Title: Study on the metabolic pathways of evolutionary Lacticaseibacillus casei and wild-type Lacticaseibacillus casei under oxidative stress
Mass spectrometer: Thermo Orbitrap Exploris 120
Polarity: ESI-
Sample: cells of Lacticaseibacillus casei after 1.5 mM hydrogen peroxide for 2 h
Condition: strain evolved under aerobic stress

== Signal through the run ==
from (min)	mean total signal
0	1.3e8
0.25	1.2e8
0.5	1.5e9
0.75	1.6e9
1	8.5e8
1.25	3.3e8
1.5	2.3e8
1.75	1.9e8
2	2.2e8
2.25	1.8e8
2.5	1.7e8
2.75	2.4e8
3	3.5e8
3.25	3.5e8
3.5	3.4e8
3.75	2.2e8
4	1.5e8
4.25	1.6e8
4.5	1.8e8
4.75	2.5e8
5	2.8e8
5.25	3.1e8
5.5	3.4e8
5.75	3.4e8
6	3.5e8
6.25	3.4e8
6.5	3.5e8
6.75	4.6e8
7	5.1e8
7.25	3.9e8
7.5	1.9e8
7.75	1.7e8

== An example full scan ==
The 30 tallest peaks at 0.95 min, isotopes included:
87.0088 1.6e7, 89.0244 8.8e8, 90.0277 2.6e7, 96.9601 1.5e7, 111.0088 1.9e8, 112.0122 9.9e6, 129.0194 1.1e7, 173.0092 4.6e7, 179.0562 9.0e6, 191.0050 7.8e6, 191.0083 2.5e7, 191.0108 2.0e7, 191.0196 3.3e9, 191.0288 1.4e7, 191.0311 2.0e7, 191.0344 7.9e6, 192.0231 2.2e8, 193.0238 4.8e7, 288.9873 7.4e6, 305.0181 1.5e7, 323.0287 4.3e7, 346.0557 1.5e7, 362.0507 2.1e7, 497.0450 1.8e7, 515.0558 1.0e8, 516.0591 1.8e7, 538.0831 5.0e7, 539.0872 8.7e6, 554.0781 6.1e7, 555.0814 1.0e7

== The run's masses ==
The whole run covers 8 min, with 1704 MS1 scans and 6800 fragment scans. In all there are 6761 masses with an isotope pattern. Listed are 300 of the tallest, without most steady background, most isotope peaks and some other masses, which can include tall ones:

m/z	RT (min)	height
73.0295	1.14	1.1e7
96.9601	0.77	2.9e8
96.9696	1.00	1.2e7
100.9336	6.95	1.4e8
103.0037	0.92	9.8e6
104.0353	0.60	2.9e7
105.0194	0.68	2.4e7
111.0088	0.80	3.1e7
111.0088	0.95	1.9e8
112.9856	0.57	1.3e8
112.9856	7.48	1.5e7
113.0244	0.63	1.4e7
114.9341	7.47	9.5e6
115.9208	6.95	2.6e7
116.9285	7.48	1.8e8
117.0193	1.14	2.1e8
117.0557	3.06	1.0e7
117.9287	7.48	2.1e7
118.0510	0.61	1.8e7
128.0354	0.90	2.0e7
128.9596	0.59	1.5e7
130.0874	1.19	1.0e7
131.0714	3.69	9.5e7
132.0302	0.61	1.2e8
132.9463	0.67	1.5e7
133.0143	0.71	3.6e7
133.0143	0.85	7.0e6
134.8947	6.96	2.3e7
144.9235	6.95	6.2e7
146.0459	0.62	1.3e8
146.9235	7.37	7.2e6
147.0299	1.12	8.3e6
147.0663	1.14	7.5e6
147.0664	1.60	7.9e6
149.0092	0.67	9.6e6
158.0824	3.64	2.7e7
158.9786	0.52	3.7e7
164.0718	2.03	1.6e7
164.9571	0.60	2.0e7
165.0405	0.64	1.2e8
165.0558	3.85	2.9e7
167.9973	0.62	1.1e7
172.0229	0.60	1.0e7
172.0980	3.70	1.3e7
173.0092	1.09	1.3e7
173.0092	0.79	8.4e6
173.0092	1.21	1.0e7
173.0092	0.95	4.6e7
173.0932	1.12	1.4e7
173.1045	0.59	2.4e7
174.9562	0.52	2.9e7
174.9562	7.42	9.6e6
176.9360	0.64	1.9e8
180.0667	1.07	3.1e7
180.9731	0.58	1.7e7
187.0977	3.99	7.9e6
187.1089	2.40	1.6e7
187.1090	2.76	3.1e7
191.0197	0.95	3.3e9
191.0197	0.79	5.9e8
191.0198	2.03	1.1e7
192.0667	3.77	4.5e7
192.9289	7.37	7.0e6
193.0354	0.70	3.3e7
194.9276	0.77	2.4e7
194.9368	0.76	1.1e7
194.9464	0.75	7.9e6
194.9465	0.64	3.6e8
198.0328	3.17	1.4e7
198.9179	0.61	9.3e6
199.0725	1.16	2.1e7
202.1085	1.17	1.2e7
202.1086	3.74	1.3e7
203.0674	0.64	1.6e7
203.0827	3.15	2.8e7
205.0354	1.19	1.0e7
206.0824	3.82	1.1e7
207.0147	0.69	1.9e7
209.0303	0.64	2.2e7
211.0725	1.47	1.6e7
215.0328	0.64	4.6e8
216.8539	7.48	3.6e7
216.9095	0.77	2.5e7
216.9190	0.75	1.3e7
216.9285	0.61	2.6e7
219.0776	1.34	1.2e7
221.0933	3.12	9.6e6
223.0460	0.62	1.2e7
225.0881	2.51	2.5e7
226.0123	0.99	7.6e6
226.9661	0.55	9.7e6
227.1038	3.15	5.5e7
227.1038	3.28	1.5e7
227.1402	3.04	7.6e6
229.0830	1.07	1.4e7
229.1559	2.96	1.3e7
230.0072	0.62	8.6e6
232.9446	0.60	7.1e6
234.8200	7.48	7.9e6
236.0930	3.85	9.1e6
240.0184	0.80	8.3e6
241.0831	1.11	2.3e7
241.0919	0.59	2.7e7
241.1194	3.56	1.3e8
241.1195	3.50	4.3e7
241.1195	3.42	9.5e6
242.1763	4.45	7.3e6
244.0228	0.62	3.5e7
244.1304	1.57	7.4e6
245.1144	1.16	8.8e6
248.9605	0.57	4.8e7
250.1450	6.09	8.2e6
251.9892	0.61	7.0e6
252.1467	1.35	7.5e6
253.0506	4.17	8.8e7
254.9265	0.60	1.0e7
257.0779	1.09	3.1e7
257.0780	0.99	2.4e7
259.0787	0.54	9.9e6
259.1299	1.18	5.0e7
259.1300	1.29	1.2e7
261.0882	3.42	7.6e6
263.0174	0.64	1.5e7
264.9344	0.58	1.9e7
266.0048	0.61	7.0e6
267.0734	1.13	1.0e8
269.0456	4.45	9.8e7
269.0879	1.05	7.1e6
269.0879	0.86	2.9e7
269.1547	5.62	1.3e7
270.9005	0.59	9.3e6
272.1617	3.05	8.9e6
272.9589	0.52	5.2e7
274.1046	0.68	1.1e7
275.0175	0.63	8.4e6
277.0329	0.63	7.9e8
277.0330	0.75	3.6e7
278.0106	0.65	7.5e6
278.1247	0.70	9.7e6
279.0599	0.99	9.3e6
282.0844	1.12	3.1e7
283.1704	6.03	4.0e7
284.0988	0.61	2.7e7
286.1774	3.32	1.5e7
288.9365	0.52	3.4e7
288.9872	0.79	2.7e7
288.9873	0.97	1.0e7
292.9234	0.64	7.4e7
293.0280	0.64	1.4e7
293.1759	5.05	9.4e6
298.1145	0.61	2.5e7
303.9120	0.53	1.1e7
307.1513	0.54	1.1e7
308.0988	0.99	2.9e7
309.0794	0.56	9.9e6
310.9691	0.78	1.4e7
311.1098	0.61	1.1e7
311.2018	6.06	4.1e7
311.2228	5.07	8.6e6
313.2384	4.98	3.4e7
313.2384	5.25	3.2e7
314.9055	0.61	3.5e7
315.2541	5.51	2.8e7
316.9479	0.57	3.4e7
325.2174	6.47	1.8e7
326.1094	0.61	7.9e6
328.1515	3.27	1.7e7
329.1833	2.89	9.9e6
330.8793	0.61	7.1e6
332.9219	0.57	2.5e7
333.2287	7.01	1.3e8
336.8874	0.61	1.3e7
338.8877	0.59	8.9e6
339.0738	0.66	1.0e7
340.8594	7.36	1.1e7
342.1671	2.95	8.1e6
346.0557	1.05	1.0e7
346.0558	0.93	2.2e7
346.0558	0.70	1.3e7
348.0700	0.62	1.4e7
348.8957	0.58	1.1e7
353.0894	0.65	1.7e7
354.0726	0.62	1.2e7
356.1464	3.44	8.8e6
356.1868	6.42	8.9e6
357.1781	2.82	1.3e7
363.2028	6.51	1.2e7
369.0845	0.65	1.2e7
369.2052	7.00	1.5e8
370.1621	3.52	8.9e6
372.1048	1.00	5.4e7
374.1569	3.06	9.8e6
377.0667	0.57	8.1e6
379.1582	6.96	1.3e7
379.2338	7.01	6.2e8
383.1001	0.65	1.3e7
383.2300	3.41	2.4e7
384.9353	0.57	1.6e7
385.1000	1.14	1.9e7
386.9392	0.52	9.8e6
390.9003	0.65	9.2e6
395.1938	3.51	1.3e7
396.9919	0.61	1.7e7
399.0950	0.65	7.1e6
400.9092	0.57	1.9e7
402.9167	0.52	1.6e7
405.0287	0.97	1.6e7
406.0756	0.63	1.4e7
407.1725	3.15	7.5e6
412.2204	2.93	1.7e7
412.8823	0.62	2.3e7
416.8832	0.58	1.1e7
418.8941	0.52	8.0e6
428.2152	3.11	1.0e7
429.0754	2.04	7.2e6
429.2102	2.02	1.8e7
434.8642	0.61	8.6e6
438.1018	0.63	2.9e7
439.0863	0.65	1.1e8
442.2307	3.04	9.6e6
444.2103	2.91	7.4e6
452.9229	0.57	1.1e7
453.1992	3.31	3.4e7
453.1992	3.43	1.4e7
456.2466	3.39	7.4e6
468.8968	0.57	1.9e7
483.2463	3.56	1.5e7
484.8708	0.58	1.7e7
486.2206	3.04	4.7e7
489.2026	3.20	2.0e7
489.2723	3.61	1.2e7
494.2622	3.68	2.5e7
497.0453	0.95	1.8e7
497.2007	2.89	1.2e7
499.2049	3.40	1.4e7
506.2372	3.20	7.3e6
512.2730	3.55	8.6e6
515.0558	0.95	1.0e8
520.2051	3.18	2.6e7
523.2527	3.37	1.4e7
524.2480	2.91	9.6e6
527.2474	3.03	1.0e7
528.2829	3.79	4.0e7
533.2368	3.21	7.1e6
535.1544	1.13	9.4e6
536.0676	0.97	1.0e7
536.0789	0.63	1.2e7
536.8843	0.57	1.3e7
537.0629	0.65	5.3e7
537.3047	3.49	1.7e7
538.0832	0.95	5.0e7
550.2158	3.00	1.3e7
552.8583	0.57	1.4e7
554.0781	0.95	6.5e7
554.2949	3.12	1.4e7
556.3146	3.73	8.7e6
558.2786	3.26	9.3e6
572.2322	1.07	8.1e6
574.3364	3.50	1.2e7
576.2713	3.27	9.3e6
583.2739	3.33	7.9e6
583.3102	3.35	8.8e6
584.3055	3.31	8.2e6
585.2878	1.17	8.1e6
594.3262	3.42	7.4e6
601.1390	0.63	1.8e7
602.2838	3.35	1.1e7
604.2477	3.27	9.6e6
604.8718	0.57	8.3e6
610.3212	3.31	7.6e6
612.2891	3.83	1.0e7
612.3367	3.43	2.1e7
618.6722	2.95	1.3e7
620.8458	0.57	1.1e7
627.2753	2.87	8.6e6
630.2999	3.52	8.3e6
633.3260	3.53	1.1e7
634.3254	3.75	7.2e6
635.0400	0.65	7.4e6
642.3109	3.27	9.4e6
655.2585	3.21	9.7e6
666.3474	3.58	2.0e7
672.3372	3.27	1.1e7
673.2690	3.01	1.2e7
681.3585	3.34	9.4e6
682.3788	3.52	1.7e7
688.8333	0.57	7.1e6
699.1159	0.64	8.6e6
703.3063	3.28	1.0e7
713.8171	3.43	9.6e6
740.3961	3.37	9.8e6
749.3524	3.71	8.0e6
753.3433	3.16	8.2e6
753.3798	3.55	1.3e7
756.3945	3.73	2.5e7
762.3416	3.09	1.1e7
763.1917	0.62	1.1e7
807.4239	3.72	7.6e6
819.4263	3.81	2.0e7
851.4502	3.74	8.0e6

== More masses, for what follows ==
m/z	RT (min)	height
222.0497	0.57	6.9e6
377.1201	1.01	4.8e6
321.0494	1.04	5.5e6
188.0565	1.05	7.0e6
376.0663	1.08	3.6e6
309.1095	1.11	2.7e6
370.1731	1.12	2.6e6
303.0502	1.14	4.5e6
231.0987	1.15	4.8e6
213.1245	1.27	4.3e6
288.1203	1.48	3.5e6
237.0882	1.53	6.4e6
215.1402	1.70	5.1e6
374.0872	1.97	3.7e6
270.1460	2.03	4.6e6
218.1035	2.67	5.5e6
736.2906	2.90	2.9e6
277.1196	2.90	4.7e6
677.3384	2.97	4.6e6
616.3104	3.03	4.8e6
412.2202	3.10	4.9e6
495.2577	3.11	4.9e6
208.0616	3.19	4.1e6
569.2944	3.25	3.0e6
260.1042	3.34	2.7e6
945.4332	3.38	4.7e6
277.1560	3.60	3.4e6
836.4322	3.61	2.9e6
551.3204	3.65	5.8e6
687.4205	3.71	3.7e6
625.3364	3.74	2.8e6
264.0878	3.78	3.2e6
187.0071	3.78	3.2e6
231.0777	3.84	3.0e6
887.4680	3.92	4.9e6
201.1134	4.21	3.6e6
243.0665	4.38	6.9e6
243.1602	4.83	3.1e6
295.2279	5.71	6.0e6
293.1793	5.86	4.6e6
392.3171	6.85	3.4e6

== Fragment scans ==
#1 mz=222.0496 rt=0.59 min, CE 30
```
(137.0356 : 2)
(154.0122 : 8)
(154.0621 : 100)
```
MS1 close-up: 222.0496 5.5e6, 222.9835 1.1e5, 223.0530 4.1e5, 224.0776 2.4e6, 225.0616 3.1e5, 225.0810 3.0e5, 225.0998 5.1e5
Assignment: [M-H+HCOONa]- of C6H9N3O2, probably histidine, NC(Cc1c[nH]cn1)C(=O)O. Likely class: Carboxylic acids and derivatives. This ion alone may not settle the call.
Fragment ions: 154.0122 C4H5NNaO4-; 154.0621 C6H8N3O2-

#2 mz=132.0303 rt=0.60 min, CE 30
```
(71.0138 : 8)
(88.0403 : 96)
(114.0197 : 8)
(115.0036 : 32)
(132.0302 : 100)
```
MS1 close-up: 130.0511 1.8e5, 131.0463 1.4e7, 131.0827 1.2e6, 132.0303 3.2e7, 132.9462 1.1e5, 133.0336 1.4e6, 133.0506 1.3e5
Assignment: Aspartic acid, NC(CC(=O)O)C(=O)O; C4H7NO4, [M-H]-. No standard was run. Likely class: Carboxylic acids and derivatives.
Fragment ions: 71.0138 C3H3O2-; 88.0403 C3H6NO2-; 114.0197 C4H4NO3-; 115.0036 C4H3O4-; 132.0302 precursor
Chance of each structure for C4H7NO4 [M-H]-: Aspartic acid, NC(CC(=O)O)C(=O)O (97%); not listed (3%)

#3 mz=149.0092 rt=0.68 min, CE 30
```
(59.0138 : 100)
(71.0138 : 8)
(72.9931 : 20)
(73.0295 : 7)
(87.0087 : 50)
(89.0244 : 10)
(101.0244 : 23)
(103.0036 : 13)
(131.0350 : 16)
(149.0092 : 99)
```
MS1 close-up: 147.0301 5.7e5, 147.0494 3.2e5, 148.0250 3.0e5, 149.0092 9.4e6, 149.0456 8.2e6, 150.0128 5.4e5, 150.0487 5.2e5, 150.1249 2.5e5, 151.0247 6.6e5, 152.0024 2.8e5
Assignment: Level 3: C4H6O6 | [M-H]- | Tartaric acid or isomer | O=C(O)C(O)C(O)C(=O)O. Compound class: Organooxygen compounds.
Fragment ions: 59.0138 C2H3O2-; 72.9931 C2HO3-; 87.0087 C3H3O3-; 103.0036 C3H3O4-; 149.0092 precursor

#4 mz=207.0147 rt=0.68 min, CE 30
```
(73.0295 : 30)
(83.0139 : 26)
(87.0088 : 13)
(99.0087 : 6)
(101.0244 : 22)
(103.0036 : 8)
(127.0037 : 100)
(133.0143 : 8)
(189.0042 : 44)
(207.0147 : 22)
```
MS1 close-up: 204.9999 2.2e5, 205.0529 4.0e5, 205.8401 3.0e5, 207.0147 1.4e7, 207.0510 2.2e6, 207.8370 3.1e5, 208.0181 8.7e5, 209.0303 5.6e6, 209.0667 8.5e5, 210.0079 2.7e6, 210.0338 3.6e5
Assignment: Tentatively Hydroxycitric acid, O=C(O)CC(O)(C(=O)O)C(O)C(=O)O (C6H8O8, [M-H]-). Likely class: Carboxylic acids and derivatives.
Fragment ions: 73.0295 C3H5O2-; 83.0139 C4H3O2-; 87.0088 C3H3O3-; 99.0087 C4H3O3-; 101.0244 C4H5O3-; 103.0036 C3H3O4-; 127.0037 C5H3O4-; 133.0143 C4H5O5-; 189.0042 C6H5O7-; 207.0147 precursor
Chance of each structure for C6H8O8 [M-H]-: Hydroxycitric acid, O=C(O)CC(O)(C(=O)O)C(O)C(=O)O (52%); 2,3-dihydroxypropane-1,1,3-tricarboxylic acid, O=C(O)C(O)C(O)C(C(=O)O)C(=O)O (4%); 1,3-dihydroxypropane-1,2,3-tricarboxylic acid, O=C(O)C(O)C(C(=O)O)C(O)C(=O)O (4%); O=C(O)C(O)C(O)C1(O)OC1C(=O)O (4%); not listed (36%)

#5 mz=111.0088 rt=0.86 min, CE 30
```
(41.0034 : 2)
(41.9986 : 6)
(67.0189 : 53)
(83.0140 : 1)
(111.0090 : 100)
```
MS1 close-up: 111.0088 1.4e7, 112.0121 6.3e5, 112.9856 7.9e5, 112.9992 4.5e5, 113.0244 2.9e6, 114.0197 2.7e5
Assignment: Tentatively 2-Furoic acid, O=C(O)c1ccco1 (C5H4O3, [M-H]-).
Fragment ions: 67.0189 C4H3O-; 111.0090 precursor
Chance of each structure for C5H4O3 [M-H]-: 2-Furoic acid, O=C(O)c1ccco1 (51%); 4-hydroxycyclopent-4-ene-1,3-dione, O=C1C=C(O)C(=O)C1 (9%); 3-Furoic acid, O=C(O)c1ccoc1 (7%); 4-hydroxy-5-methylidenefuran-2-one, C=C1OC(=O)C=C1O (6%); not listed (27%)

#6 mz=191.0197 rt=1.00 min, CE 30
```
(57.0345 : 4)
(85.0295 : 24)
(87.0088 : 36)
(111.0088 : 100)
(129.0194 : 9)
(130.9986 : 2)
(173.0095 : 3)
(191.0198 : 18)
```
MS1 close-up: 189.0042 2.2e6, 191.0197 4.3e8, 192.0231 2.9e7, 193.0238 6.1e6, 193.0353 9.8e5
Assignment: Putatively Citric acid (C6H8O7, [M-H]-): O=C(O)C(O)(CC(=O)O)CC(=O)O No standard was run, so an isomer is possible. Class: Organic acids and derivatives > Carboxylic acids and derivatives.
Fragment ions: 57.0345 C3H5O-; 85.0295 C4H5O2-; 87.0088 C3H3O3-; 111.0088 C5H3O3-; 129.0194 C5H5O4-; 130.9986 C4H3O5- from *C(O)(CC(=O)O)C(=O)O; 173.0095 C6H5O6-; 191.0198 precursor

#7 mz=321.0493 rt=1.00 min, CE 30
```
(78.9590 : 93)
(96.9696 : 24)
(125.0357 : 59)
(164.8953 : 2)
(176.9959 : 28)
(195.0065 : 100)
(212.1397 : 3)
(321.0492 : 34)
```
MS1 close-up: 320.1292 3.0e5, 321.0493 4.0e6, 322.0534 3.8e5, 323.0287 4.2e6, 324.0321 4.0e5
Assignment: [M-H]- of Thymidine 5'-monophosphate (C10H15N2O8P); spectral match. Cc1cn(C2CC(O)C(COP(=O)(O)O)O2)c(=O)[nH]c1=O. (Nucleosides, nucleotides, and analogues > Pyrimidine nucleotides).
Fragment ions: 78.9590 O3P- metaphosphate; 96.9696 H2O4P- dihydrogen phosphate; 125.0357 C5H5N2O2- from *n1cc(C)c(=O)[nH]c1=O; 176.9959 C5H6O5P-; 195.0065 C5H8O6P- from *C1CC(O)C(COP(=O)(O)O)O1; 321.0492 precursor

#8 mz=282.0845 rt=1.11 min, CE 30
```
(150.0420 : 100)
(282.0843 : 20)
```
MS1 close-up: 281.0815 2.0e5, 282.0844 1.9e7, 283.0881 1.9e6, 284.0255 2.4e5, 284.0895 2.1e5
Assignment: Tentatively Guanosine, Nc1nc2c(ncn2C2OC(CO)C(O)C2O)c(=O)[nH]1 (C10H13N5O5, [M-H]-). Likely class: Purine nucleosides.
Fragment ions: 150.0420 C5H4N5O-; 282.0843 precursor
Chance of each structure for C10H13N5O5 [M-H]-: Guanosine, Nc1nc2c(ncn2C2OC(CO)C(O)C2O)c(=O)[nH]1 (65%); Crotonoside, Nc1nc(O)nc2c1ncn2C1OC(CO)C(O)C1O (6%); not listed (29%)

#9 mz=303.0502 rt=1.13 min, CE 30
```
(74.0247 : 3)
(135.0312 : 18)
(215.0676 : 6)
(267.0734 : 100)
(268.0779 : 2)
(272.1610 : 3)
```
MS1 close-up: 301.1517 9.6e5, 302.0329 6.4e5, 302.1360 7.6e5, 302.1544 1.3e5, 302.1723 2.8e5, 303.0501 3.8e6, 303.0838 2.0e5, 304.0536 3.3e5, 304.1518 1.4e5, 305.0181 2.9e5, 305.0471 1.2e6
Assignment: [M+Cl]- of C10H12N4O5, probably Inosine, O=c1nc[nH]c2c1ncn2C1OC(CO)C(O)C1O.
Fragment ions: 135.0312 C5H3N4O- from *n1cnc2c(=O)nc[nH]c21; 215.0676 C8H11N2O5-; 267.0734 C10H11N4O5-
Chance of each structure for C10H12N4O5 [M+Cl]-: Inosine, O=c1nc[nH]c2c1ncn2C1OC(CO)C(O)C1O (75%); not listed (25%)

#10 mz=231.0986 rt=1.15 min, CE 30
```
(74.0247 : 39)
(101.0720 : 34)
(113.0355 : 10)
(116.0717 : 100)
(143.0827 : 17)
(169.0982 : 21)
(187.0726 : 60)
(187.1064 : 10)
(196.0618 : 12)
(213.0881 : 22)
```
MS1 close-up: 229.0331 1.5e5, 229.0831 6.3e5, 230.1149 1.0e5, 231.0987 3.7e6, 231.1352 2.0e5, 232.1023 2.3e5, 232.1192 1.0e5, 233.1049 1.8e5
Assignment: [M-H]- of C9H16N2O5; probably Aspartyl-Valine, CC(C)C(NC(=O)C(N)CC(=O)O)C(=O)O or a near isomer. Likely class: Carboxylic acids and derivatives.
Fragment ions: 74.0247 C2H4NO2-; 101.0720 C4H9N2O-; 113.0355 C4H5N2O2-; 116.0717 C5H10NO2-; 143.0827 C6H11N2O2-; 169.0982 C8H13N2O2-; 187.0726 C7H11N2O4-; 196.0618 C9H10NO4-; 213.0881 C9H13N2O4-

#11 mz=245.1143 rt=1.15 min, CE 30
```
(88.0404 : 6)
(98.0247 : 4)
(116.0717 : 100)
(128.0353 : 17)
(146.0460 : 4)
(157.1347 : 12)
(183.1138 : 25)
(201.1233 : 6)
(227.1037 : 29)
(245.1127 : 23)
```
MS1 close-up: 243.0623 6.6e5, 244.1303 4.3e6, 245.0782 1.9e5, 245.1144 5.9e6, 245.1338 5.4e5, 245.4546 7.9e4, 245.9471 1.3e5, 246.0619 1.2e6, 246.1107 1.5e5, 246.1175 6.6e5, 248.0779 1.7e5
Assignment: C10H18N2O5, [M-H]-: Val-Glu or an isomer (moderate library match). CC(C)C(N)C(=O)NC(CCC(=O)O)C(=O)O. Compound class: Organic acids and derivatives > Carboxylic acids and derivatives.
Fragment ions: 116.0717 C5H10NO2-; 128.0353 C5H6NO3-; 146.0460 C5H8NO4-; 157.1347 C8H17N2O-; 183.1138 C9H15N2O2-; 227.1037 C10H15N2O4-; 245.1127 precursor

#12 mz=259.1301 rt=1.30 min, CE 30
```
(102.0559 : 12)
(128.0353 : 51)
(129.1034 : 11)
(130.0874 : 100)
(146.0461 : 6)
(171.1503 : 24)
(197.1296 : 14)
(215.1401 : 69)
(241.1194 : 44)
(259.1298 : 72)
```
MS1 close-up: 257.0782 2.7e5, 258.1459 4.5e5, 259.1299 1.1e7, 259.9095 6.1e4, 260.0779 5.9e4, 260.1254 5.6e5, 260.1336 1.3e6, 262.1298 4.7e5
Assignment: Tentatively Leu-Glu, CC(C)CC(N)C(=O)NC(CCC(=O)O)C(=O)O or a related isomer (C11H20N2O5, [M-H]-). Likely class: Carboxylic acids and derivatives.
Fragment ions: 102.0559 C4H8NO2-; 128.0353 C5H6NO3-; 129.1034 C6H13N2O-; 130.0874 C6H12NO2-; 146.0461 C5H8NO4-; 171.1503 C9H19N2O-; 197.1296 C10H17N2O2-; 215.1401 C10H19N2O3-; 241.1194 C11H17N2O4-; 259.1298 precursor
Chance of each structure for C11H20N2O5 [M-H]-: Leu-Glu, CC(C)CC(N)C(=O)NC(CCC(=O)O)C(=O)O (10%); Isoleucylglutamate, CCC(C)C(N)C(=O)NC(CCC(=O)O)C(=O)O (7%); not listed (83%)

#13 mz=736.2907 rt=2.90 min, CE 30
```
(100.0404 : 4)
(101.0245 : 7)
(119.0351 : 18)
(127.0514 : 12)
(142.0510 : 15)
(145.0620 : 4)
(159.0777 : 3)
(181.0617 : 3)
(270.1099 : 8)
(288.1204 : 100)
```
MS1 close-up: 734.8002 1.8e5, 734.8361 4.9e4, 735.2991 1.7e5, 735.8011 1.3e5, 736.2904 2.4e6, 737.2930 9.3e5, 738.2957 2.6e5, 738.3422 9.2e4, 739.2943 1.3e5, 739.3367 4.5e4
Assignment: Tentatively (NAG)(DAM)-Aq, CC(=O)NC1C(OC2C(COC(C)=O)OC(O)C(NC(C)=O)C2OC(C)C(=O)NC(C)C(=O)NC(CCC(=O)O)C(N)=O)OC(CO)C(O)C1O or a related isomer (C29H47N5O17, [M-H]-). Likely class: Carboxylic acids and derivatives.
Fragment ions: 101.0245 C4H5O3-; 119.0351 C4H7O4-; 127.0514 C5H7N2O2-; 142.0510 C6H8NO3-; 270.1099 C11H16N3O5-; 288.1204 C11H18N3O6-

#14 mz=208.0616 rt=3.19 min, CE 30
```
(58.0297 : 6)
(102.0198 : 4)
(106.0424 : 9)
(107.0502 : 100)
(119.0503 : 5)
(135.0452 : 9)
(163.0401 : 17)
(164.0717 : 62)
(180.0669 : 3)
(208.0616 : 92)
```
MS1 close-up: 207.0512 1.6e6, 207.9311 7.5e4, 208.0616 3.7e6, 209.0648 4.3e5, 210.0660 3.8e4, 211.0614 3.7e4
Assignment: Tentatively N-Formyl-tyrosine, O=CNC(Cc1ccc(O)cc1)C(=O)O (C10H11NO4, [M-H]-). Likely class: Carboxylic acids and derivatives.
Fragment ions: 58.0297 C2H4NO-; 102.0198 C3H4NO3-; 107.0502 C7H7O-; 119.0503 C8H7O-; 135.0452 C8H7O2-; 163.0401 C9H7O3-; 164.0717 C9H10NO2-; 208.0616 precursor
Chance of each structure for C10H11NO4 [M-H]-: N-Formyl-tyrosine, O=CNC(Cc1ccc(O)cc1)C(=O)O (63%); formyl (2S)-2-amino-3-(4-hydroxyphenyl)propanoate, NC(Cc1ccc(O)cc1)C(=O)OC=O (3%); not listed (34%)

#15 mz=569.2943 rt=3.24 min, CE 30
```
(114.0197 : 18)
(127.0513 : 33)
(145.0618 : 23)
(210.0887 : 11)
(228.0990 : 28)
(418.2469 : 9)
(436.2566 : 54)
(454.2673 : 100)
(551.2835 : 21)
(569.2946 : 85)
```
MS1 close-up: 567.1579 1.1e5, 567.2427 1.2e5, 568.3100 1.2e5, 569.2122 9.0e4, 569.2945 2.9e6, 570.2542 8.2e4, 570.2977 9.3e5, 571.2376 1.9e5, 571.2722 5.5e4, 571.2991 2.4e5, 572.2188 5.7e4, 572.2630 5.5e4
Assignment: Tentatively CCC(C)C(NC(=O)C(N)CCC(=O)O)C(=O)NC(C(=O)N1CCCC1C(=O)NC(CC(N)=O)C(=O)O)C(C)C or a related isomer (C25H42N6O9, [M-H]-).
Fragment ions: 114.0197 C4H4NO3-; 127.0513 C5H7N2O2-; 145.0618 C5H9N2O3-; 210.0887 C9H12N3O3-; 228.0990 C9H14N3O4-; 418.2469 C21H32N5O4-; 454.2673 C21H36N5O6-; 551.2835 C25H39N6O8-; 569.2946 precursor

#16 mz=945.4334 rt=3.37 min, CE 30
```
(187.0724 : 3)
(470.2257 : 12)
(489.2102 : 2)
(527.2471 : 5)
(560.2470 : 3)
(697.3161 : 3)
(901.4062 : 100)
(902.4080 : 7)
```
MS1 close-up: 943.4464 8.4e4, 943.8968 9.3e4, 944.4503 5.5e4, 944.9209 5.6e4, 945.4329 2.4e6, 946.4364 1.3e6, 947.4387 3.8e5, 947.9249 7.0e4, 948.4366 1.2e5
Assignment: Tentatively CC(C)CC(NC(=O)CNC(=O)C1CC(O)CN1C(=O)C(NC(=O)CNC(=O)C1CC(O)CN1C(=O)C(Cc1ccccc1)NC(=O)CN)C(C)O)C(=O)N1CC(O)CC1C(=O)NCC(=O)O or a related isomer (C42H62N10O15, [M-H]-).
Fragment ions: 901.4062 C40H57N10O14-

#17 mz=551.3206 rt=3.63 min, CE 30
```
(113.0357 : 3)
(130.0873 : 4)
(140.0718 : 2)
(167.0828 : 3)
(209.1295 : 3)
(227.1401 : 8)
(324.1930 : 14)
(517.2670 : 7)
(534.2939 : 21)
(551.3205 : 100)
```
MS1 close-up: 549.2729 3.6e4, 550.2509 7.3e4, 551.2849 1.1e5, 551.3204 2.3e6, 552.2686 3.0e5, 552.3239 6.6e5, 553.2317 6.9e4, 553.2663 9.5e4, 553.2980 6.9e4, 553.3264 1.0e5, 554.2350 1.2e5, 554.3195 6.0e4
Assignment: Tentatively CCC(C)C(NC(=O)C(N)CC(N)=O)C(=O)N1CCCC1C(=O)N1CCCC1C(=O)NC(CC(C)C)C(=O)O or a related isomer (C26H44N6O7, [M-H]-). Likely class: Polypeptides.
Fragment ions: 113.0357 C4H5N2O2-; 130.0873 C6H12NO2-; 140.0718 C7H10NO2-; 167.0828 C8H11N2O2-; 209.1295 C11H17N2O2-; 227.1401 C11H19N2O3-; 324.1930 C16H26N3O4-; 534.2939 C26H40N5O7-; 551.3205 precursor
Chance of each structure for C26H44N6O7 [M-H]-: CCC(C)C(NC(=O)C(N)CC(N)=O)C(=O)N1CCCC1C(=O)N1CCCC1C(=O)NC(CC(C)C)C(=O)O (10%); not listed (90%)

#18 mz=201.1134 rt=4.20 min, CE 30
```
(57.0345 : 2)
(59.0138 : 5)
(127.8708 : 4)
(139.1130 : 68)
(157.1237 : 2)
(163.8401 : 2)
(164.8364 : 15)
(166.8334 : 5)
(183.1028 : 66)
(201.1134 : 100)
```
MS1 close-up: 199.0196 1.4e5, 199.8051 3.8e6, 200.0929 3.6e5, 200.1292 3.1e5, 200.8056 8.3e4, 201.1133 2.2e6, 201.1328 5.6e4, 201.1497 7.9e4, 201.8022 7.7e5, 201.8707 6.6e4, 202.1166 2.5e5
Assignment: Sebacic acid, C10H18O4, [M-H]-, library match (level 2). SMILES O=C(O)CCCCCCCCC(=O)O. Belongs to Fatty Acyls.
Fragment ions: 57.0345 C3H5O-; 139.1130 C9H15O-; 157.1237 C9H17O2-; 183.1028 C10H15O3-; 201.1134 precursor

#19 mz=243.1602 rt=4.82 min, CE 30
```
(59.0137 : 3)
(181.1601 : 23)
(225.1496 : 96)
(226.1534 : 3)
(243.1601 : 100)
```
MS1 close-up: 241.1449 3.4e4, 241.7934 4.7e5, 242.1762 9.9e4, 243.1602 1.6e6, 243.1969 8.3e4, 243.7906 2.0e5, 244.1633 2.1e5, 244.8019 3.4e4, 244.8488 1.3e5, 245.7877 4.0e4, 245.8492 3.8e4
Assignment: [M-H]- of C13H24O4; probably Brassylic acid, O=C(O)CCCCCCCCCCCC(=O)O or a near isomer. Likely class: Fatty Acyls.
Fragment ions: 181.1601 C12H21O-; 225.1496 C13H21O3-; 243.1601 precursor

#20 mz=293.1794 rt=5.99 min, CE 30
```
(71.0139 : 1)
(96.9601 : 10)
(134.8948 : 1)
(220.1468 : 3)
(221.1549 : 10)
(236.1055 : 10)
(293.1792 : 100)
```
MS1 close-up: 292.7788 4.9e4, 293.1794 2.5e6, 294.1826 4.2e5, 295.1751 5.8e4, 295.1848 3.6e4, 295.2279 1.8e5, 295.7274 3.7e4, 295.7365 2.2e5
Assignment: [M-H]-, C14H30O4S, O=S(=O)(O)OCCCCCCCCCCCCCC, Myristyl sulfate [level 2] Chain, branch and double-bond positions are not determined. Class: Organic sulfuric acids and derivatives.
Fragment ions: 71.0139 C3H3O2-; 96.9601 HO4S-; 221.1549 C14H21O2-; 293.1792 precursor

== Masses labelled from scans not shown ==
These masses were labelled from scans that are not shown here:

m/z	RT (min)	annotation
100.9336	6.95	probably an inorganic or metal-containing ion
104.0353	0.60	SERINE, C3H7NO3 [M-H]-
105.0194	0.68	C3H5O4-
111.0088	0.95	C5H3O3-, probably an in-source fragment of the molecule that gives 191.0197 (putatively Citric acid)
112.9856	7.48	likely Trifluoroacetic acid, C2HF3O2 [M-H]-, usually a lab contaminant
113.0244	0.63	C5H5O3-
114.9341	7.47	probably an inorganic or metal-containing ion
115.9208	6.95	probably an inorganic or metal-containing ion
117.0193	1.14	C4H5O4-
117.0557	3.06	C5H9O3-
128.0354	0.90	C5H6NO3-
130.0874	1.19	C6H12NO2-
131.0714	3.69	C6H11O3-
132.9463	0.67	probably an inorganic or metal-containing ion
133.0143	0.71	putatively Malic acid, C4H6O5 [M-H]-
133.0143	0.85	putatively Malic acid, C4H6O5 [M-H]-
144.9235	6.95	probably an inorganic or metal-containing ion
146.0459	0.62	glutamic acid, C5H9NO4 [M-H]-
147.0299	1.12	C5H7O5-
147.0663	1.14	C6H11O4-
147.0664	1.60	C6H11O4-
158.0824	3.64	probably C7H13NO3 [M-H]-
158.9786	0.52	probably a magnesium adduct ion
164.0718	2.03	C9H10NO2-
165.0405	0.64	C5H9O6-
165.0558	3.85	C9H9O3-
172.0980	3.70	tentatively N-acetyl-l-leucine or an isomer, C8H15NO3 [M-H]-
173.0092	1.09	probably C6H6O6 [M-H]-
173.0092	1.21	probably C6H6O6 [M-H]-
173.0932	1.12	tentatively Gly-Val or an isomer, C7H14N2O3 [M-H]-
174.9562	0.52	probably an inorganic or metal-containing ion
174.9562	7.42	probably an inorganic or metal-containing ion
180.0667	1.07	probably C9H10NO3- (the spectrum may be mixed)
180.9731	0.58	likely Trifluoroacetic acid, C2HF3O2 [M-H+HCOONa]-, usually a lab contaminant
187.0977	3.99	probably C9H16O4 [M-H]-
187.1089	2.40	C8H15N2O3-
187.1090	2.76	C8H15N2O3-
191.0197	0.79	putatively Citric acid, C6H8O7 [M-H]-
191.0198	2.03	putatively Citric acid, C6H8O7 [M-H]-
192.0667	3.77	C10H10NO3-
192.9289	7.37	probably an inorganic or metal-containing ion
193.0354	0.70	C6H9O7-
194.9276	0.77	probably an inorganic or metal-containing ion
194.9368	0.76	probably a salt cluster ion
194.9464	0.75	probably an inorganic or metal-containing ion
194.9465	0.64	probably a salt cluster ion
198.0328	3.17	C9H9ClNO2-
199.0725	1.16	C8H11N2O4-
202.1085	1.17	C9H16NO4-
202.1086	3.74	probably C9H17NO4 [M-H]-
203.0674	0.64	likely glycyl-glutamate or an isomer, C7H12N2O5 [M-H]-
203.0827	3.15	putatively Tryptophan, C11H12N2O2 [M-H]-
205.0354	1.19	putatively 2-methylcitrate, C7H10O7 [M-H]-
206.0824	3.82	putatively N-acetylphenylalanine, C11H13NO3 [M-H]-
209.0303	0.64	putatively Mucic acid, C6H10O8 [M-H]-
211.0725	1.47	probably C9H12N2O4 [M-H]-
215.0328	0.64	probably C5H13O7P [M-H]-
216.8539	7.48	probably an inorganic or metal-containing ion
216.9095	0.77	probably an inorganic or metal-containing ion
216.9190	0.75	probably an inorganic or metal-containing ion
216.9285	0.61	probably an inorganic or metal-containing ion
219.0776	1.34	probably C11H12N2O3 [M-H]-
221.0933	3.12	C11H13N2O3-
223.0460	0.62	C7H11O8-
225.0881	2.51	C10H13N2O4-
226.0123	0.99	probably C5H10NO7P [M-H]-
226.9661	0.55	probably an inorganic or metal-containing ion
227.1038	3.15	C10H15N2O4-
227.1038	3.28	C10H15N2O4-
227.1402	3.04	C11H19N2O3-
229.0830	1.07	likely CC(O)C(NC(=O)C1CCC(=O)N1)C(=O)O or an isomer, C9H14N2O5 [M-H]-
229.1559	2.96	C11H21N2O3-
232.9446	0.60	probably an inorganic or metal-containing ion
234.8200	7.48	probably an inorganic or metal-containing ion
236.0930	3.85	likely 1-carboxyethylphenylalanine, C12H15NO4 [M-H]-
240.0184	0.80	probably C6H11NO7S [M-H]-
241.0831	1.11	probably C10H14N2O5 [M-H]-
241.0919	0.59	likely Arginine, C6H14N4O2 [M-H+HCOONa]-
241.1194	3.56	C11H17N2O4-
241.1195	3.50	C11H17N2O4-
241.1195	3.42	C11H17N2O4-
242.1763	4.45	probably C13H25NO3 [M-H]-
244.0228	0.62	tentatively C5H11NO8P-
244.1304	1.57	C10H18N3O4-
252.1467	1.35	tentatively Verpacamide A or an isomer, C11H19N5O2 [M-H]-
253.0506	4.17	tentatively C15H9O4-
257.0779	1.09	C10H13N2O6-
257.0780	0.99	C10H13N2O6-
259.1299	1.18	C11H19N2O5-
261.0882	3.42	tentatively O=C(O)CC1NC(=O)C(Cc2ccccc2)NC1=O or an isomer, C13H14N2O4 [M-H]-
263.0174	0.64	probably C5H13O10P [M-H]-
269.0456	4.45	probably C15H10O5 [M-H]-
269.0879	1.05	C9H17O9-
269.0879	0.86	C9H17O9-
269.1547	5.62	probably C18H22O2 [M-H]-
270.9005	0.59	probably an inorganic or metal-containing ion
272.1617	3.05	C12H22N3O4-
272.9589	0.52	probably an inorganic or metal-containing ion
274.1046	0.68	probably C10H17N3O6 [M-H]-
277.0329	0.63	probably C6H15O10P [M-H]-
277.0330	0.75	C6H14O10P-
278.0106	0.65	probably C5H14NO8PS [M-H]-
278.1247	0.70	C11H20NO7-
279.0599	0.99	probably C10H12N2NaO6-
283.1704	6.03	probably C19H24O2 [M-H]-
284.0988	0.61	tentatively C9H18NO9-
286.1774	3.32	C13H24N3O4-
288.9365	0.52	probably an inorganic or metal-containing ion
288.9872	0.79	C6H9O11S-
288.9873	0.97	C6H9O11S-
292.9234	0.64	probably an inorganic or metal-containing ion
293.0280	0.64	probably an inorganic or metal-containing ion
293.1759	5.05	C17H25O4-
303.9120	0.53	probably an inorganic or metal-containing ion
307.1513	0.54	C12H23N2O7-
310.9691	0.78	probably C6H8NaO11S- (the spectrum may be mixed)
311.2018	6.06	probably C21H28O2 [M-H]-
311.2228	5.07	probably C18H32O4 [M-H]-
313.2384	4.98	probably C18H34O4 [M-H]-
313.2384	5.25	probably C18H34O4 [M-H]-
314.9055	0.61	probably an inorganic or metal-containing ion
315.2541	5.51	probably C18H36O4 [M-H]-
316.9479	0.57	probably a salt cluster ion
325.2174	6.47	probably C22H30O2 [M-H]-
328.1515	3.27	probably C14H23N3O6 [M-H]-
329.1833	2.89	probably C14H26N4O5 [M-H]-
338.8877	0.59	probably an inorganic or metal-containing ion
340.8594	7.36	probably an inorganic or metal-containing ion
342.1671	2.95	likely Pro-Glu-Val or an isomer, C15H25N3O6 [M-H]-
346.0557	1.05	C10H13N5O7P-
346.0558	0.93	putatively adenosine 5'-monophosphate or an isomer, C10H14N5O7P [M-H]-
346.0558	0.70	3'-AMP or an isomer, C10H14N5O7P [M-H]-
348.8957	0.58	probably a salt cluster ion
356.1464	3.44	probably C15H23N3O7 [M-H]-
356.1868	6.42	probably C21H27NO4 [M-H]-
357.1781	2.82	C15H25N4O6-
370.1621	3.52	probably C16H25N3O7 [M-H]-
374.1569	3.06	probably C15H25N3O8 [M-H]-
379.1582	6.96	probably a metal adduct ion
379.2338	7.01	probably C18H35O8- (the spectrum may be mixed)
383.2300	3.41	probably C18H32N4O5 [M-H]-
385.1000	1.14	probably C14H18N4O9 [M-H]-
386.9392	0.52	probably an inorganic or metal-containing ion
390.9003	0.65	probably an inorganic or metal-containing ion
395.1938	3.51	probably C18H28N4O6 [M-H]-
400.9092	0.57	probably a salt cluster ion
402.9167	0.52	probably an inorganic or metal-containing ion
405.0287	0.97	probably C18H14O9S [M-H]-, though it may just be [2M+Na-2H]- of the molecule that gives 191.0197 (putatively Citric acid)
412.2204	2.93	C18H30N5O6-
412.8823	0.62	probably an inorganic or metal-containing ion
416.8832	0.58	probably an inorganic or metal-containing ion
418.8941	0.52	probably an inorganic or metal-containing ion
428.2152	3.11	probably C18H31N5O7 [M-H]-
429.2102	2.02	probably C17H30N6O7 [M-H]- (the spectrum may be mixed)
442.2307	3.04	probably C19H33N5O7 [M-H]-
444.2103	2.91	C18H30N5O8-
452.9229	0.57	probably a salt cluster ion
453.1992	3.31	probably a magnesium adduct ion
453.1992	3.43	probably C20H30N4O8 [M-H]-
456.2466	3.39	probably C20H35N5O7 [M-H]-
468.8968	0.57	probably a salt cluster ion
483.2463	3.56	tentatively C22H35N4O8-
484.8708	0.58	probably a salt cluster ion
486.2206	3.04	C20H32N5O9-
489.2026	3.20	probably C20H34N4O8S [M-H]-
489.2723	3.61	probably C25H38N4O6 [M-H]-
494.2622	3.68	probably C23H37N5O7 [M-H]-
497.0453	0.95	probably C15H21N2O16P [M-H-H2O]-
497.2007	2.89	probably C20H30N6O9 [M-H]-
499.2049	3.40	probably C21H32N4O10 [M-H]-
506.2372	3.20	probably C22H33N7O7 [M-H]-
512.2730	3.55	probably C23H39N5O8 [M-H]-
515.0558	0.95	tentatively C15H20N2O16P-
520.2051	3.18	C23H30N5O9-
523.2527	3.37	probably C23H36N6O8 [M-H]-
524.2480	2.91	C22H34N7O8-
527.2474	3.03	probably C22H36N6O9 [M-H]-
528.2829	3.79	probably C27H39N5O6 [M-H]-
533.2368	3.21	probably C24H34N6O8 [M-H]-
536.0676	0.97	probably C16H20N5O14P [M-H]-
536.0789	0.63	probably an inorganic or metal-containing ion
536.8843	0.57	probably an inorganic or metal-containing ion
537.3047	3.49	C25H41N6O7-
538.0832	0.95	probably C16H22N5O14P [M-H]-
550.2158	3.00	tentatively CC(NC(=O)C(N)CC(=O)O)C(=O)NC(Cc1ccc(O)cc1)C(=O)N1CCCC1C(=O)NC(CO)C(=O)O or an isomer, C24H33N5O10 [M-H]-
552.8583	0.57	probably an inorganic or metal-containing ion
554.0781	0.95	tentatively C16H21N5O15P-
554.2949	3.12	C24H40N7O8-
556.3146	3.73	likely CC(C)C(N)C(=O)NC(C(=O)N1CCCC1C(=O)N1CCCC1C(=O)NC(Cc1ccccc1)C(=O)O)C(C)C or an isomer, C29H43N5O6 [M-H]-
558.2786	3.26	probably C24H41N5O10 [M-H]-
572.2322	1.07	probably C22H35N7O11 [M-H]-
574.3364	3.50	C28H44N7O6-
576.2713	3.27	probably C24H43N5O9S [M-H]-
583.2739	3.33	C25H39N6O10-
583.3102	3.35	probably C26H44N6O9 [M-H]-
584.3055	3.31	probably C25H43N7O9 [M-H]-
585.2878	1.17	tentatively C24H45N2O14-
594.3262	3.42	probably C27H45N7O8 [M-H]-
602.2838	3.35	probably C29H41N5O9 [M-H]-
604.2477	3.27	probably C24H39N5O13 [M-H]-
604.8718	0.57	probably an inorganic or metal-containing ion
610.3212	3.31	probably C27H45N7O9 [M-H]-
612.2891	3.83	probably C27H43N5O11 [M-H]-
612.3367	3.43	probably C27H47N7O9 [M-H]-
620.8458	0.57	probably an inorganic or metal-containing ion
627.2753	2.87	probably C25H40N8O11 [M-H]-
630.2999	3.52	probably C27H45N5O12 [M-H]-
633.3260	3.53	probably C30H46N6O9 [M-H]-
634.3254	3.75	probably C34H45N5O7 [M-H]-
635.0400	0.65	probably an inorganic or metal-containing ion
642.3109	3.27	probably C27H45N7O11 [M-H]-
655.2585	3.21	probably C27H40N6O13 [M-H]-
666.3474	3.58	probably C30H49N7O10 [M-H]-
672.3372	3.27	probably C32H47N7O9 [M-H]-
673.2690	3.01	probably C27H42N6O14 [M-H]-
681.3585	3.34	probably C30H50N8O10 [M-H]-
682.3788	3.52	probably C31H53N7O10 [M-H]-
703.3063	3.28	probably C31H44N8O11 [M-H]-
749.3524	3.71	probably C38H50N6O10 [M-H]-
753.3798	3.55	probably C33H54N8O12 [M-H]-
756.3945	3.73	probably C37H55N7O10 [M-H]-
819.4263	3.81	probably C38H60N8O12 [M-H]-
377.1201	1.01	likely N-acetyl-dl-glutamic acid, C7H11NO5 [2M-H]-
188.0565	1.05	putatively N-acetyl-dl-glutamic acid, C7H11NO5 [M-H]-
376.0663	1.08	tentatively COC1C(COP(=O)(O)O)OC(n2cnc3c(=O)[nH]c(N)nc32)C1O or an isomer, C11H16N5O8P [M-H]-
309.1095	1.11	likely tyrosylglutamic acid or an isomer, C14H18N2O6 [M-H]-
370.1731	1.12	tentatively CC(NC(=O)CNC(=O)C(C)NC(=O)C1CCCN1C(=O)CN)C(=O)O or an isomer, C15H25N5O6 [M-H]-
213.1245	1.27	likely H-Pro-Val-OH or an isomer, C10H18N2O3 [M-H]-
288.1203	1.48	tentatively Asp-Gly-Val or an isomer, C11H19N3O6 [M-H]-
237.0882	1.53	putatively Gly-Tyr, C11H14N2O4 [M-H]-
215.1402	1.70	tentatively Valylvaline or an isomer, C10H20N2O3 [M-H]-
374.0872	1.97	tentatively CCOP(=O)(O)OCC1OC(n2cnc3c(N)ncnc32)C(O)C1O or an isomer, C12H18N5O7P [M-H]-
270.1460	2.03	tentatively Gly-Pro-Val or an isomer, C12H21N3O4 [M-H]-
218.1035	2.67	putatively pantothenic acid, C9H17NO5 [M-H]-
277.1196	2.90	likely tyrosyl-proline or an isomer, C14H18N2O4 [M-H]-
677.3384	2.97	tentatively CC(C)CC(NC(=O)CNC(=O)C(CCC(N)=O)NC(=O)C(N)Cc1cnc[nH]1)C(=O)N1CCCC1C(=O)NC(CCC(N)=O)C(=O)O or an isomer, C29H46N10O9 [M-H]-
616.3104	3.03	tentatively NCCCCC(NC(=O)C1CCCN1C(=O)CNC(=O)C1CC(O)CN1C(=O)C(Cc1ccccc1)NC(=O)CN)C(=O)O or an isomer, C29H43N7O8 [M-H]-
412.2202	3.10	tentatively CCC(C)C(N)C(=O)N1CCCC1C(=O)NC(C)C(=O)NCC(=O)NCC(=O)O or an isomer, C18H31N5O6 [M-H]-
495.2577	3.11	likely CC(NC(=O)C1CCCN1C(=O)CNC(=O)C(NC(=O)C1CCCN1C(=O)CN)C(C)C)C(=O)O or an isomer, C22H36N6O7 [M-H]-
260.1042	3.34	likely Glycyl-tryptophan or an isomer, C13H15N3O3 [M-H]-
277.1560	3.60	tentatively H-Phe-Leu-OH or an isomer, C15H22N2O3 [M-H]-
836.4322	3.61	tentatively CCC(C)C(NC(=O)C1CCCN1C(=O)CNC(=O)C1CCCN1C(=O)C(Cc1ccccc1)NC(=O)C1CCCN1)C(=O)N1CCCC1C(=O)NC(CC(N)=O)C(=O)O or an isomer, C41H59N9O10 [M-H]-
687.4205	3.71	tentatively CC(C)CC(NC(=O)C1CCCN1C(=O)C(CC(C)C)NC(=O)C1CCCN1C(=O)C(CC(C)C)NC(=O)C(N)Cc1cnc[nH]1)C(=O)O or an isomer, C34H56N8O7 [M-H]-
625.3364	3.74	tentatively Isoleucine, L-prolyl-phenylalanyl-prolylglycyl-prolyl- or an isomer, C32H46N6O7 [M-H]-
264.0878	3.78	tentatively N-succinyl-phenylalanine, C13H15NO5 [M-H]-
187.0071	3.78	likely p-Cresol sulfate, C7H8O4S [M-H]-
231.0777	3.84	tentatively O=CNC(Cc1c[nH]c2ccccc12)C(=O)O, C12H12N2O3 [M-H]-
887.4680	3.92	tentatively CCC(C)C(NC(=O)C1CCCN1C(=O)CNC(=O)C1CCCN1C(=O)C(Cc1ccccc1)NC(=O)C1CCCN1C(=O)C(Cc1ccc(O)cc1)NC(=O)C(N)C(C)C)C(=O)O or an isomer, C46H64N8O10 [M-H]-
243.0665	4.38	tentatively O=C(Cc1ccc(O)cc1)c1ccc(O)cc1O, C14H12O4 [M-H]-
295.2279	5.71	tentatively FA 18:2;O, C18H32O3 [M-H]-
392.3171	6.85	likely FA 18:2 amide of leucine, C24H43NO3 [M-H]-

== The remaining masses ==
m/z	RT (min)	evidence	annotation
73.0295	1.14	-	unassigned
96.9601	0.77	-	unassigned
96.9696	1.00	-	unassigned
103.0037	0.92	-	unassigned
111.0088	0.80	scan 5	tentatively 2-Furoic acid, C5H4O3 [M-H]-
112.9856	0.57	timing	probably [M-H]- of the molecule that gives 180.9731 (likely Trifluoroacetic acid), usually a lab contaminant
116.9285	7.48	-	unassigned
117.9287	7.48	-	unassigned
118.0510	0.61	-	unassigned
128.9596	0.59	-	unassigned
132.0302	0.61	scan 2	Aspartic acid, C4H7NO4 [M-H]-
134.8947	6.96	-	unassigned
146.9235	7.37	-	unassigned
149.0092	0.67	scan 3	tentatively Tartaric acid or an isomer, C4H6O6 [M-H]-
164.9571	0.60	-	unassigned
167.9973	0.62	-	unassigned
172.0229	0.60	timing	probably [M-H+HCOONa]- of the molecule that gives 104.0353 (SERINE)
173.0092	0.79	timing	probably [M-H-H2O]- of the molecule that gives 191.0197 (putatively Citric acid)
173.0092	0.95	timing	probably [M-H-H2O]- of the molecule that gives 191.0197 (putatively Citric acid)
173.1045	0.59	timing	probably [M-H]- of the molecule that gives 241.0919 (likely Arginine)
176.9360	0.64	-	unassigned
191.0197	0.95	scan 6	putatively Citric acid, C6H8O7 [M-H]-
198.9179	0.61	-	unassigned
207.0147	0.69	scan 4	tentatively Hydroxycitric acid, C6H8O8 [M-H]-
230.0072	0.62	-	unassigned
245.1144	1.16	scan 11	tentatively Val-Glu or an isomer, C10H18N2O5 [M-H]-
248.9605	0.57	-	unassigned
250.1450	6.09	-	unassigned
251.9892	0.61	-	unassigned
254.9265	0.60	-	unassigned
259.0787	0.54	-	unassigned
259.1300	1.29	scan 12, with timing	tentatively Leu-Glu or an isomer, C11H20N2O5 [M-H]-, though it may just be [M+HCOO]- of the molecule that gives 213.1245 (likely H-Pro-Val-OH or an isomer)
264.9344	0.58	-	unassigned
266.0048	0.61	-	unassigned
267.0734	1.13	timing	probably [M-H]- of the molecule that gives 303.0502 (likely Inosine)
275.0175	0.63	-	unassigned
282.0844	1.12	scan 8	tentatively Guanosine, C10H13N5O5 [M-H]-
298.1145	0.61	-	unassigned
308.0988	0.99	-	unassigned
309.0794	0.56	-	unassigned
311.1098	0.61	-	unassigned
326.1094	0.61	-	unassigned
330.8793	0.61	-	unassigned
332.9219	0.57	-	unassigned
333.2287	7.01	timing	probably [M-H]- of the molecule that gives 379.2338 (C17H34O6)
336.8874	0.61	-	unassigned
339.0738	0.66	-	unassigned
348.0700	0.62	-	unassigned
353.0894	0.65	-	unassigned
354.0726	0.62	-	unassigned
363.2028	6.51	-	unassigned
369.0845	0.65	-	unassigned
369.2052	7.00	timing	probably [M+Cl]- of the molecule that gives 379.2338 (C17H34O6)
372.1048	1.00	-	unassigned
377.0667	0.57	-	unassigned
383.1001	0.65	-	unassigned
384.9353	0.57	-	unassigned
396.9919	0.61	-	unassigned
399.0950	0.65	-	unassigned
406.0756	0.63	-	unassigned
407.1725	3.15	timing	probably [2M-H]- of the molecule that gives 203.0827 (putatively Tryptophan)
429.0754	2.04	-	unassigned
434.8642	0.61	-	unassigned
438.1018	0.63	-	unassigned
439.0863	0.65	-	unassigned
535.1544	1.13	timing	probably [2M-H]- of the molecule that gives 303.0502 (likely Inosine)
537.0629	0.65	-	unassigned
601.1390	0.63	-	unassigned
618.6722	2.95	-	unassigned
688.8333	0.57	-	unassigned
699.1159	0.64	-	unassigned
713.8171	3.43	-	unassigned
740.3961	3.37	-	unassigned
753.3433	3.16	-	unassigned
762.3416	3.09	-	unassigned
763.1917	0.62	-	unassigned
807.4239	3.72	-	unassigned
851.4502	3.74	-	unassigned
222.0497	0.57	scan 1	likely histidine, C6H9N3O2 [M-H+HCOONa]-
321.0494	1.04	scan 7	putatively Thymidine 5'-monophosphate, C10H15N2O8P [M-H]-
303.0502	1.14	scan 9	likely Inosine, C10H12N4O5 [M+Cl]-
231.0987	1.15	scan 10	likely Aspartyl-Valine or an isomer, C9H16N2O5 [M-H]-
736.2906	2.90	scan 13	tentatively (NAG)(DAM)-Aq or an isomer, C29H47N5O17 [M-H]-
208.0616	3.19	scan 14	tentatively N-Formyl-tyrosine, C10H11NO4 [M-H]-
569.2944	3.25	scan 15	tentatively CCC(C)C(NC(=O)C(N)CCC(=O)O)C(=O)NC(C(=O)N1CCCC1C(=O)NC(CC(N)=O)C(=O)O)C(C)C or an isomer, C25H42N6O9 [M-H]-
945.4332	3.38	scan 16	tentatively CC(C)CC(NC(=O)CNC(=O)C1CC(O)CN1C(=O)C(NC(=O)CNC(=O)C1CC(O)CN1C(=O)C(Cc1ccccc1)NC(=O)CN)C(C)O)C(=O)N1CC(O)CC1C(=O)NCC(=O)O or an isomer, C42H62N10O15 [M-H]-
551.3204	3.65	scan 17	tentatively CCC(C)C(NC(=O)C(N)CC(N)=O)C(=O)N1CCCC1C(=O)N1CCCC1C(=O)NC(CC(C)C)C(=O)O or an isomer, C26H44N6O7 [M-H]-
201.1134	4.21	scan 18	putatively Sebacic acid, C10H18O4 [M-H]-
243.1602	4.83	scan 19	likely Brassylic acid or an isomer, C13H24O4 [M-H]-, usually a lab contaminant
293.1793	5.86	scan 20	putatively Myristyl sulfate or an isomer, C14H30O4S [M-H]-, usually a lab contaminant

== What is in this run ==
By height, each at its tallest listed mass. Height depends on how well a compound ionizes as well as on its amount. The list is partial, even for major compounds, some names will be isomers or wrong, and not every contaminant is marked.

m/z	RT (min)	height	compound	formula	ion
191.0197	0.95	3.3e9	putatively Citric acid	C6H8O7	[M-H]-
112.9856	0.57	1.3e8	likely Trifluoroacetic acid, usually a lab contaminant	C2HF3O2	probably [M-H]-
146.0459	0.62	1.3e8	glutamic acid	C5H9NO4	[M-H]-
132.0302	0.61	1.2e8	Aspartic acid	C4H7NO4	[M-H]-
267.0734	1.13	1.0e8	likely Inosine	C10H12N4O5	probably [M-H]-
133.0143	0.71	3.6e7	putatively Malic acid	C4H6O5	[M-H]-
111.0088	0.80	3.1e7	tentatively 2-Furoic acid	C5H4O3	[M-H]-
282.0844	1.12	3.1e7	tentatively Guanosine	C10H13N5O5	[M-H]-
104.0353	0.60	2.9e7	SERINE	C3H7NO3	[M-H]-
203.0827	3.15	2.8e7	putatively Tryptophan	C11H12N2O2	[M-H]-
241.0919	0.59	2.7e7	likely Arginine	C6H14N4O2	[M-H+HCOONa]-
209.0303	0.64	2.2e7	putatively Mucic acid	C6H10O8	[M-H]-
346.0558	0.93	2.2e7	putatively adenosine 5'-monophosphate or an isomer	C10H14N5O7P	[M-H]-
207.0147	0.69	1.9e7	tentatively Hydroxycitric acid	C6H8O8	[M-H]-
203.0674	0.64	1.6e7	likely glycyl-glutamate or an isomer	C7H12N2O5	[M-H]-
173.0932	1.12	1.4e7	tentatively Gly-Val or an isomer	C7H14N2O3	[M-H]-
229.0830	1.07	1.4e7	likely CC(O)C(NC(=O)C1CCC(=O)N1)C(=O)O or an isomer	C9H14N2O5	[M-H]-
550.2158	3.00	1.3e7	tentatively CC(NC(=O)C(N)CC(=O)O)C(=O)NC(Cc1ccc(O)cc1)C(=O)N1CCCC1C(=O)NC(CO)C(=O)O or an isomer	C24H33N5O10	[M-H]-
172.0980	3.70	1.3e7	tentatively N-acetyl-l-leucine or an isomer	C8H15NO3	[M-H]-
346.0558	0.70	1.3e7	3'-AMP or an isomer	C10H14N5O7P	[M-H]-
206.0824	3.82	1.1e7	putatively N-acetylphenylalanine	C11H13NO3	[M-H]-
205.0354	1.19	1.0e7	putatively 2-methylcitrate	C7H10O7	[M-H]-
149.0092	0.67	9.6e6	tentatively Tartaric acid or an isomer	C4H6O6	[M-H]-
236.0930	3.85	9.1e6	likely 1-carboxyethylphenylalanine	C12H15NO4	[M-H]-
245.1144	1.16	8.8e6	tentatively Val-Glu or an isomer	C10H18N2O5	[M-H]-
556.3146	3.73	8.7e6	likely CC(C)C(N)C(=O)NC(C(=O)N1CCCC1C(=O)N1CCCC1C(=O)NC(Cc1ccccc1)C(=O)O)C(C)C or an isomer	C29H43N5O6	[M-H]-
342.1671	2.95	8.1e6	likely Pro-Glu-Val or an isomer	C15H25N3O6	[M-H]-
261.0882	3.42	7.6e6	tentatively O=C(O)CC1NC(=O)C(Cc2ccccc2)NC1=O or an isomer	C13H14N2O4	[M-H]-
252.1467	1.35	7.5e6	tentatively Verpacamide A or an isomer	C11H19N5O2	[M-H]-
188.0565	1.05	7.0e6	putatively N-acetyl-dl-glutamic acid	C7H11NO5	[M-H]-
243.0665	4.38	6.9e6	tentatively O=C(Cc1ccc(O)cc1)c1ccc(O)cc1O	C14H12O4	[M-H]-
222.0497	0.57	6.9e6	likely histidine	C6H9N3O2	[M-H+HCOONa]-
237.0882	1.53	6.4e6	putatively Gly-Tyr	C11H14N2O4	[M-H]-
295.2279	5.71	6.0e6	tentatively FA 18:2;O	C18H32O3	[M-H]-
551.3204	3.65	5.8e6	tentatively CCC(C)C(NC(=O)C(N)CC(N)=O)C(=O)N1CCCC1C(=O)N1CCCC1C(=O)NC(CC(C)C)C(=O)O or an isomer	C26H44N6O7	[M-H]-
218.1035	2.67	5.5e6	putatively pantothenic acid	C9H17NO5	[M-H]-
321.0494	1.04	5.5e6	putatively Thymidine 5'-monophosphate	C10H15N2O8P	[M-H]-
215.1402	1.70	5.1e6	tentatively Valylvaline or an isomer	C10H20N2O3	[M-H]-
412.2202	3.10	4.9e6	tentatively CCC(C)C(N)C(=O)N1CCCC1C(=O)NC(C)C(=O)NCC(=O)NCC(=O)O or an isomer	C18H31N5O6	[M-H]-
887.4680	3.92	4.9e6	tentatively CCC(C)C(NC(=O)C1CCCN1C(=O)CNC(=O)C1CCCN1C(=O)C(Cc1ccccc1)NC(=O)C1CCCN1C(=O)C(Cc1ccc(O)cc1)NC(=O)C(N)C(C)C)C(=O)O or an isomer	C46H64N8O10	[M-H]-
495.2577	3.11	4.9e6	likely CC(NC(=O)C1CCCN1C(=O)CNC(=O)C(NC(=O)C1CCCN1C(=O)CN)C(C)C)C(=O)O or an isomer	C22H36N6O7	[M-H]-
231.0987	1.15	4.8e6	likely Aspartyl-Valine or an isomer	C9H16N2O5	[M-H]-
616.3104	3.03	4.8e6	tentatively NCCCCC(NC(=O)C1CCCN1C(=O)CNC(=O)C1CC(O)CN1C(=O)C(Cc1ccccc1)NC(=O)CN)C(=O)O or an isomer	C29H43N7O8	[M-H]-
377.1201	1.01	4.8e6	likely N-acetyl-dl-glutamic acid	C7H11NO5	[2M-H]-
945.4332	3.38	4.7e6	tentatively CC(C)CC(NC(=O)CNC(=O)C1CC(O)CN1C(=O)C(NC(=O)CNC(=O)C1CC(O)CN1C(=O)C(Cc1ccccc1)NC(=O)CN)C(C)O)C(=O)N1CC(O)CC1C(=O)NCC(=O)O or an isomer	C42H62N10O15	[M-H]-
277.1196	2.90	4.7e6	likely tyrosyl-proline or an isomer	C14H18N2O4	[M-H]-
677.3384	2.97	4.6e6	tentatively CC(C)CC(NC(=O)CNC(=O)C(CCC(N)=O)NC(=O)C(N)Cc1cnc[nH]1)C(=O)N1CCCC1C(=O)NC(CCC(N)=O)C(=O)O or an isomer	C29H46N10O9	[M-H]-
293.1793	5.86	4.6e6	putatively Myristyl sulfate or an isomer, usually a lab contaminant	C14H30O4S	[M-H]-
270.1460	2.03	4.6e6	tentatively Gly-Pro-Val or an isomer	C12H21N3O4	[M-H]-
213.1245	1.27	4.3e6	likely H-Pro-Val-OH or an isomer	C10H18N2O3	[M-H]-
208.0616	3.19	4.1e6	tentatively N-Formyl-tyrosine	C10H11NO4	[M-H]-
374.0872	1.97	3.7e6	tentatively CCOP(=O)(O)OCC1OC(n2cnc3c(N)ncnc32)C(O)C1O or an isomer	C12H18N5O7P	[M-H]-
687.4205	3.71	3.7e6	tentatively CC(C)CC(NC(=O)C1CCCN1C(=O)C(CC(C)C)NC(=O)C1CCCN1C(=O)C(CC(C)C)NC(=O)C(N)Cc1cnc[nH]1)C(=O)O or an isomer	C34H56N8O7	[M-H]-
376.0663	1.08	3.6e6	tentatively COC1C(COP(=O)(O)O)OC(n2cnc3c(=O)[nH]c(N)nc32)C1O or an isomer	C11H16N5O8P	[M-H]-
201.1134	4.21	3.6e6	putatively Sebacic acid	C10H18O4	[M-H]-
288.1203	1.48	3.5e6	tentatively Asp-Gly-Val or an isomer	C11H19N3O6	[M-H]-
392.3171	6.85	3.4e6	likely FA 18:2 amide of leucine	C24H43NO3	[M-H]-
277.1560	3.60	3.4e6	tentatively H-Phe-Leu-OH or an isomer	C15H22N2O3	[M-H]-
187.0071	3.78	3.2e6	likely p-Cresol sulfate	C7H8O4S	[M-H]-
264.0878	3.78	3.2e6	tentatively N-succinyl-phenylalanine	C13H15NO5	[M-H]-
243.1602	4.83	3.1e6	likely Brassylic acid or an isomer, usually a lab contaminant	C13H24O4	[M-H]-
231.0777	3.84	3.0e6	tentatively O=CNC(Cc1c[nH]c2ccccc12)C(=O)O	C12H12N2O3	[M-H]-
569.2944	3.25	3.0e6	tentatively CCC(C)C(NC(=O)C(N)CCC(=O)O)C(=O)NC(C(=O)N1CCCC1C(=O)NC(CC(N)=O)C(=O)O)C(C)C or an isomer	C25H42N6O9	[M-H]-
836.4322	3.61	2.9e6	tentatively CCC(C)C(NC(=O)C1CCCN1C(=O)CNC(=O)C1CCCN1C(=O)C(Cc1ccccc1)NC(=O)C1CCCN1)C(=O)N1CCCC1C(=O)NC(CC(N)=O)C(=O)O or an isomer	C41H59N9O10	[M-H]-
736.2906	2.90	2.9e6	tentatively (NAG)(DAM)-Aq or an isomer	C29H47N5O17	[M-H]-
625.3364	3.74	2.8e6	tentatively Isoleucine, L-prolyl-phenylalanyl-prolylglycyl-prolyl- or an isomer	C32H46N6O7	[M-H]-
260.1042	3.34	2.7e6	likely Glycyl-tryptophan or an isomer	C13H15N3O3	[M-H]-
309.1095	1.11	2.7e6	likely tyrosylglutamic acid or an isomer	C14H18N2O6	[M-H]-
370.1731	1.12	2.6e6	tentatively CC(NC(=O)CNC(=O)C(C)NC(=O)C1CCCN1C(=O)CN)C(=O)O or an isomer	C15H25N5O6	[M-H]-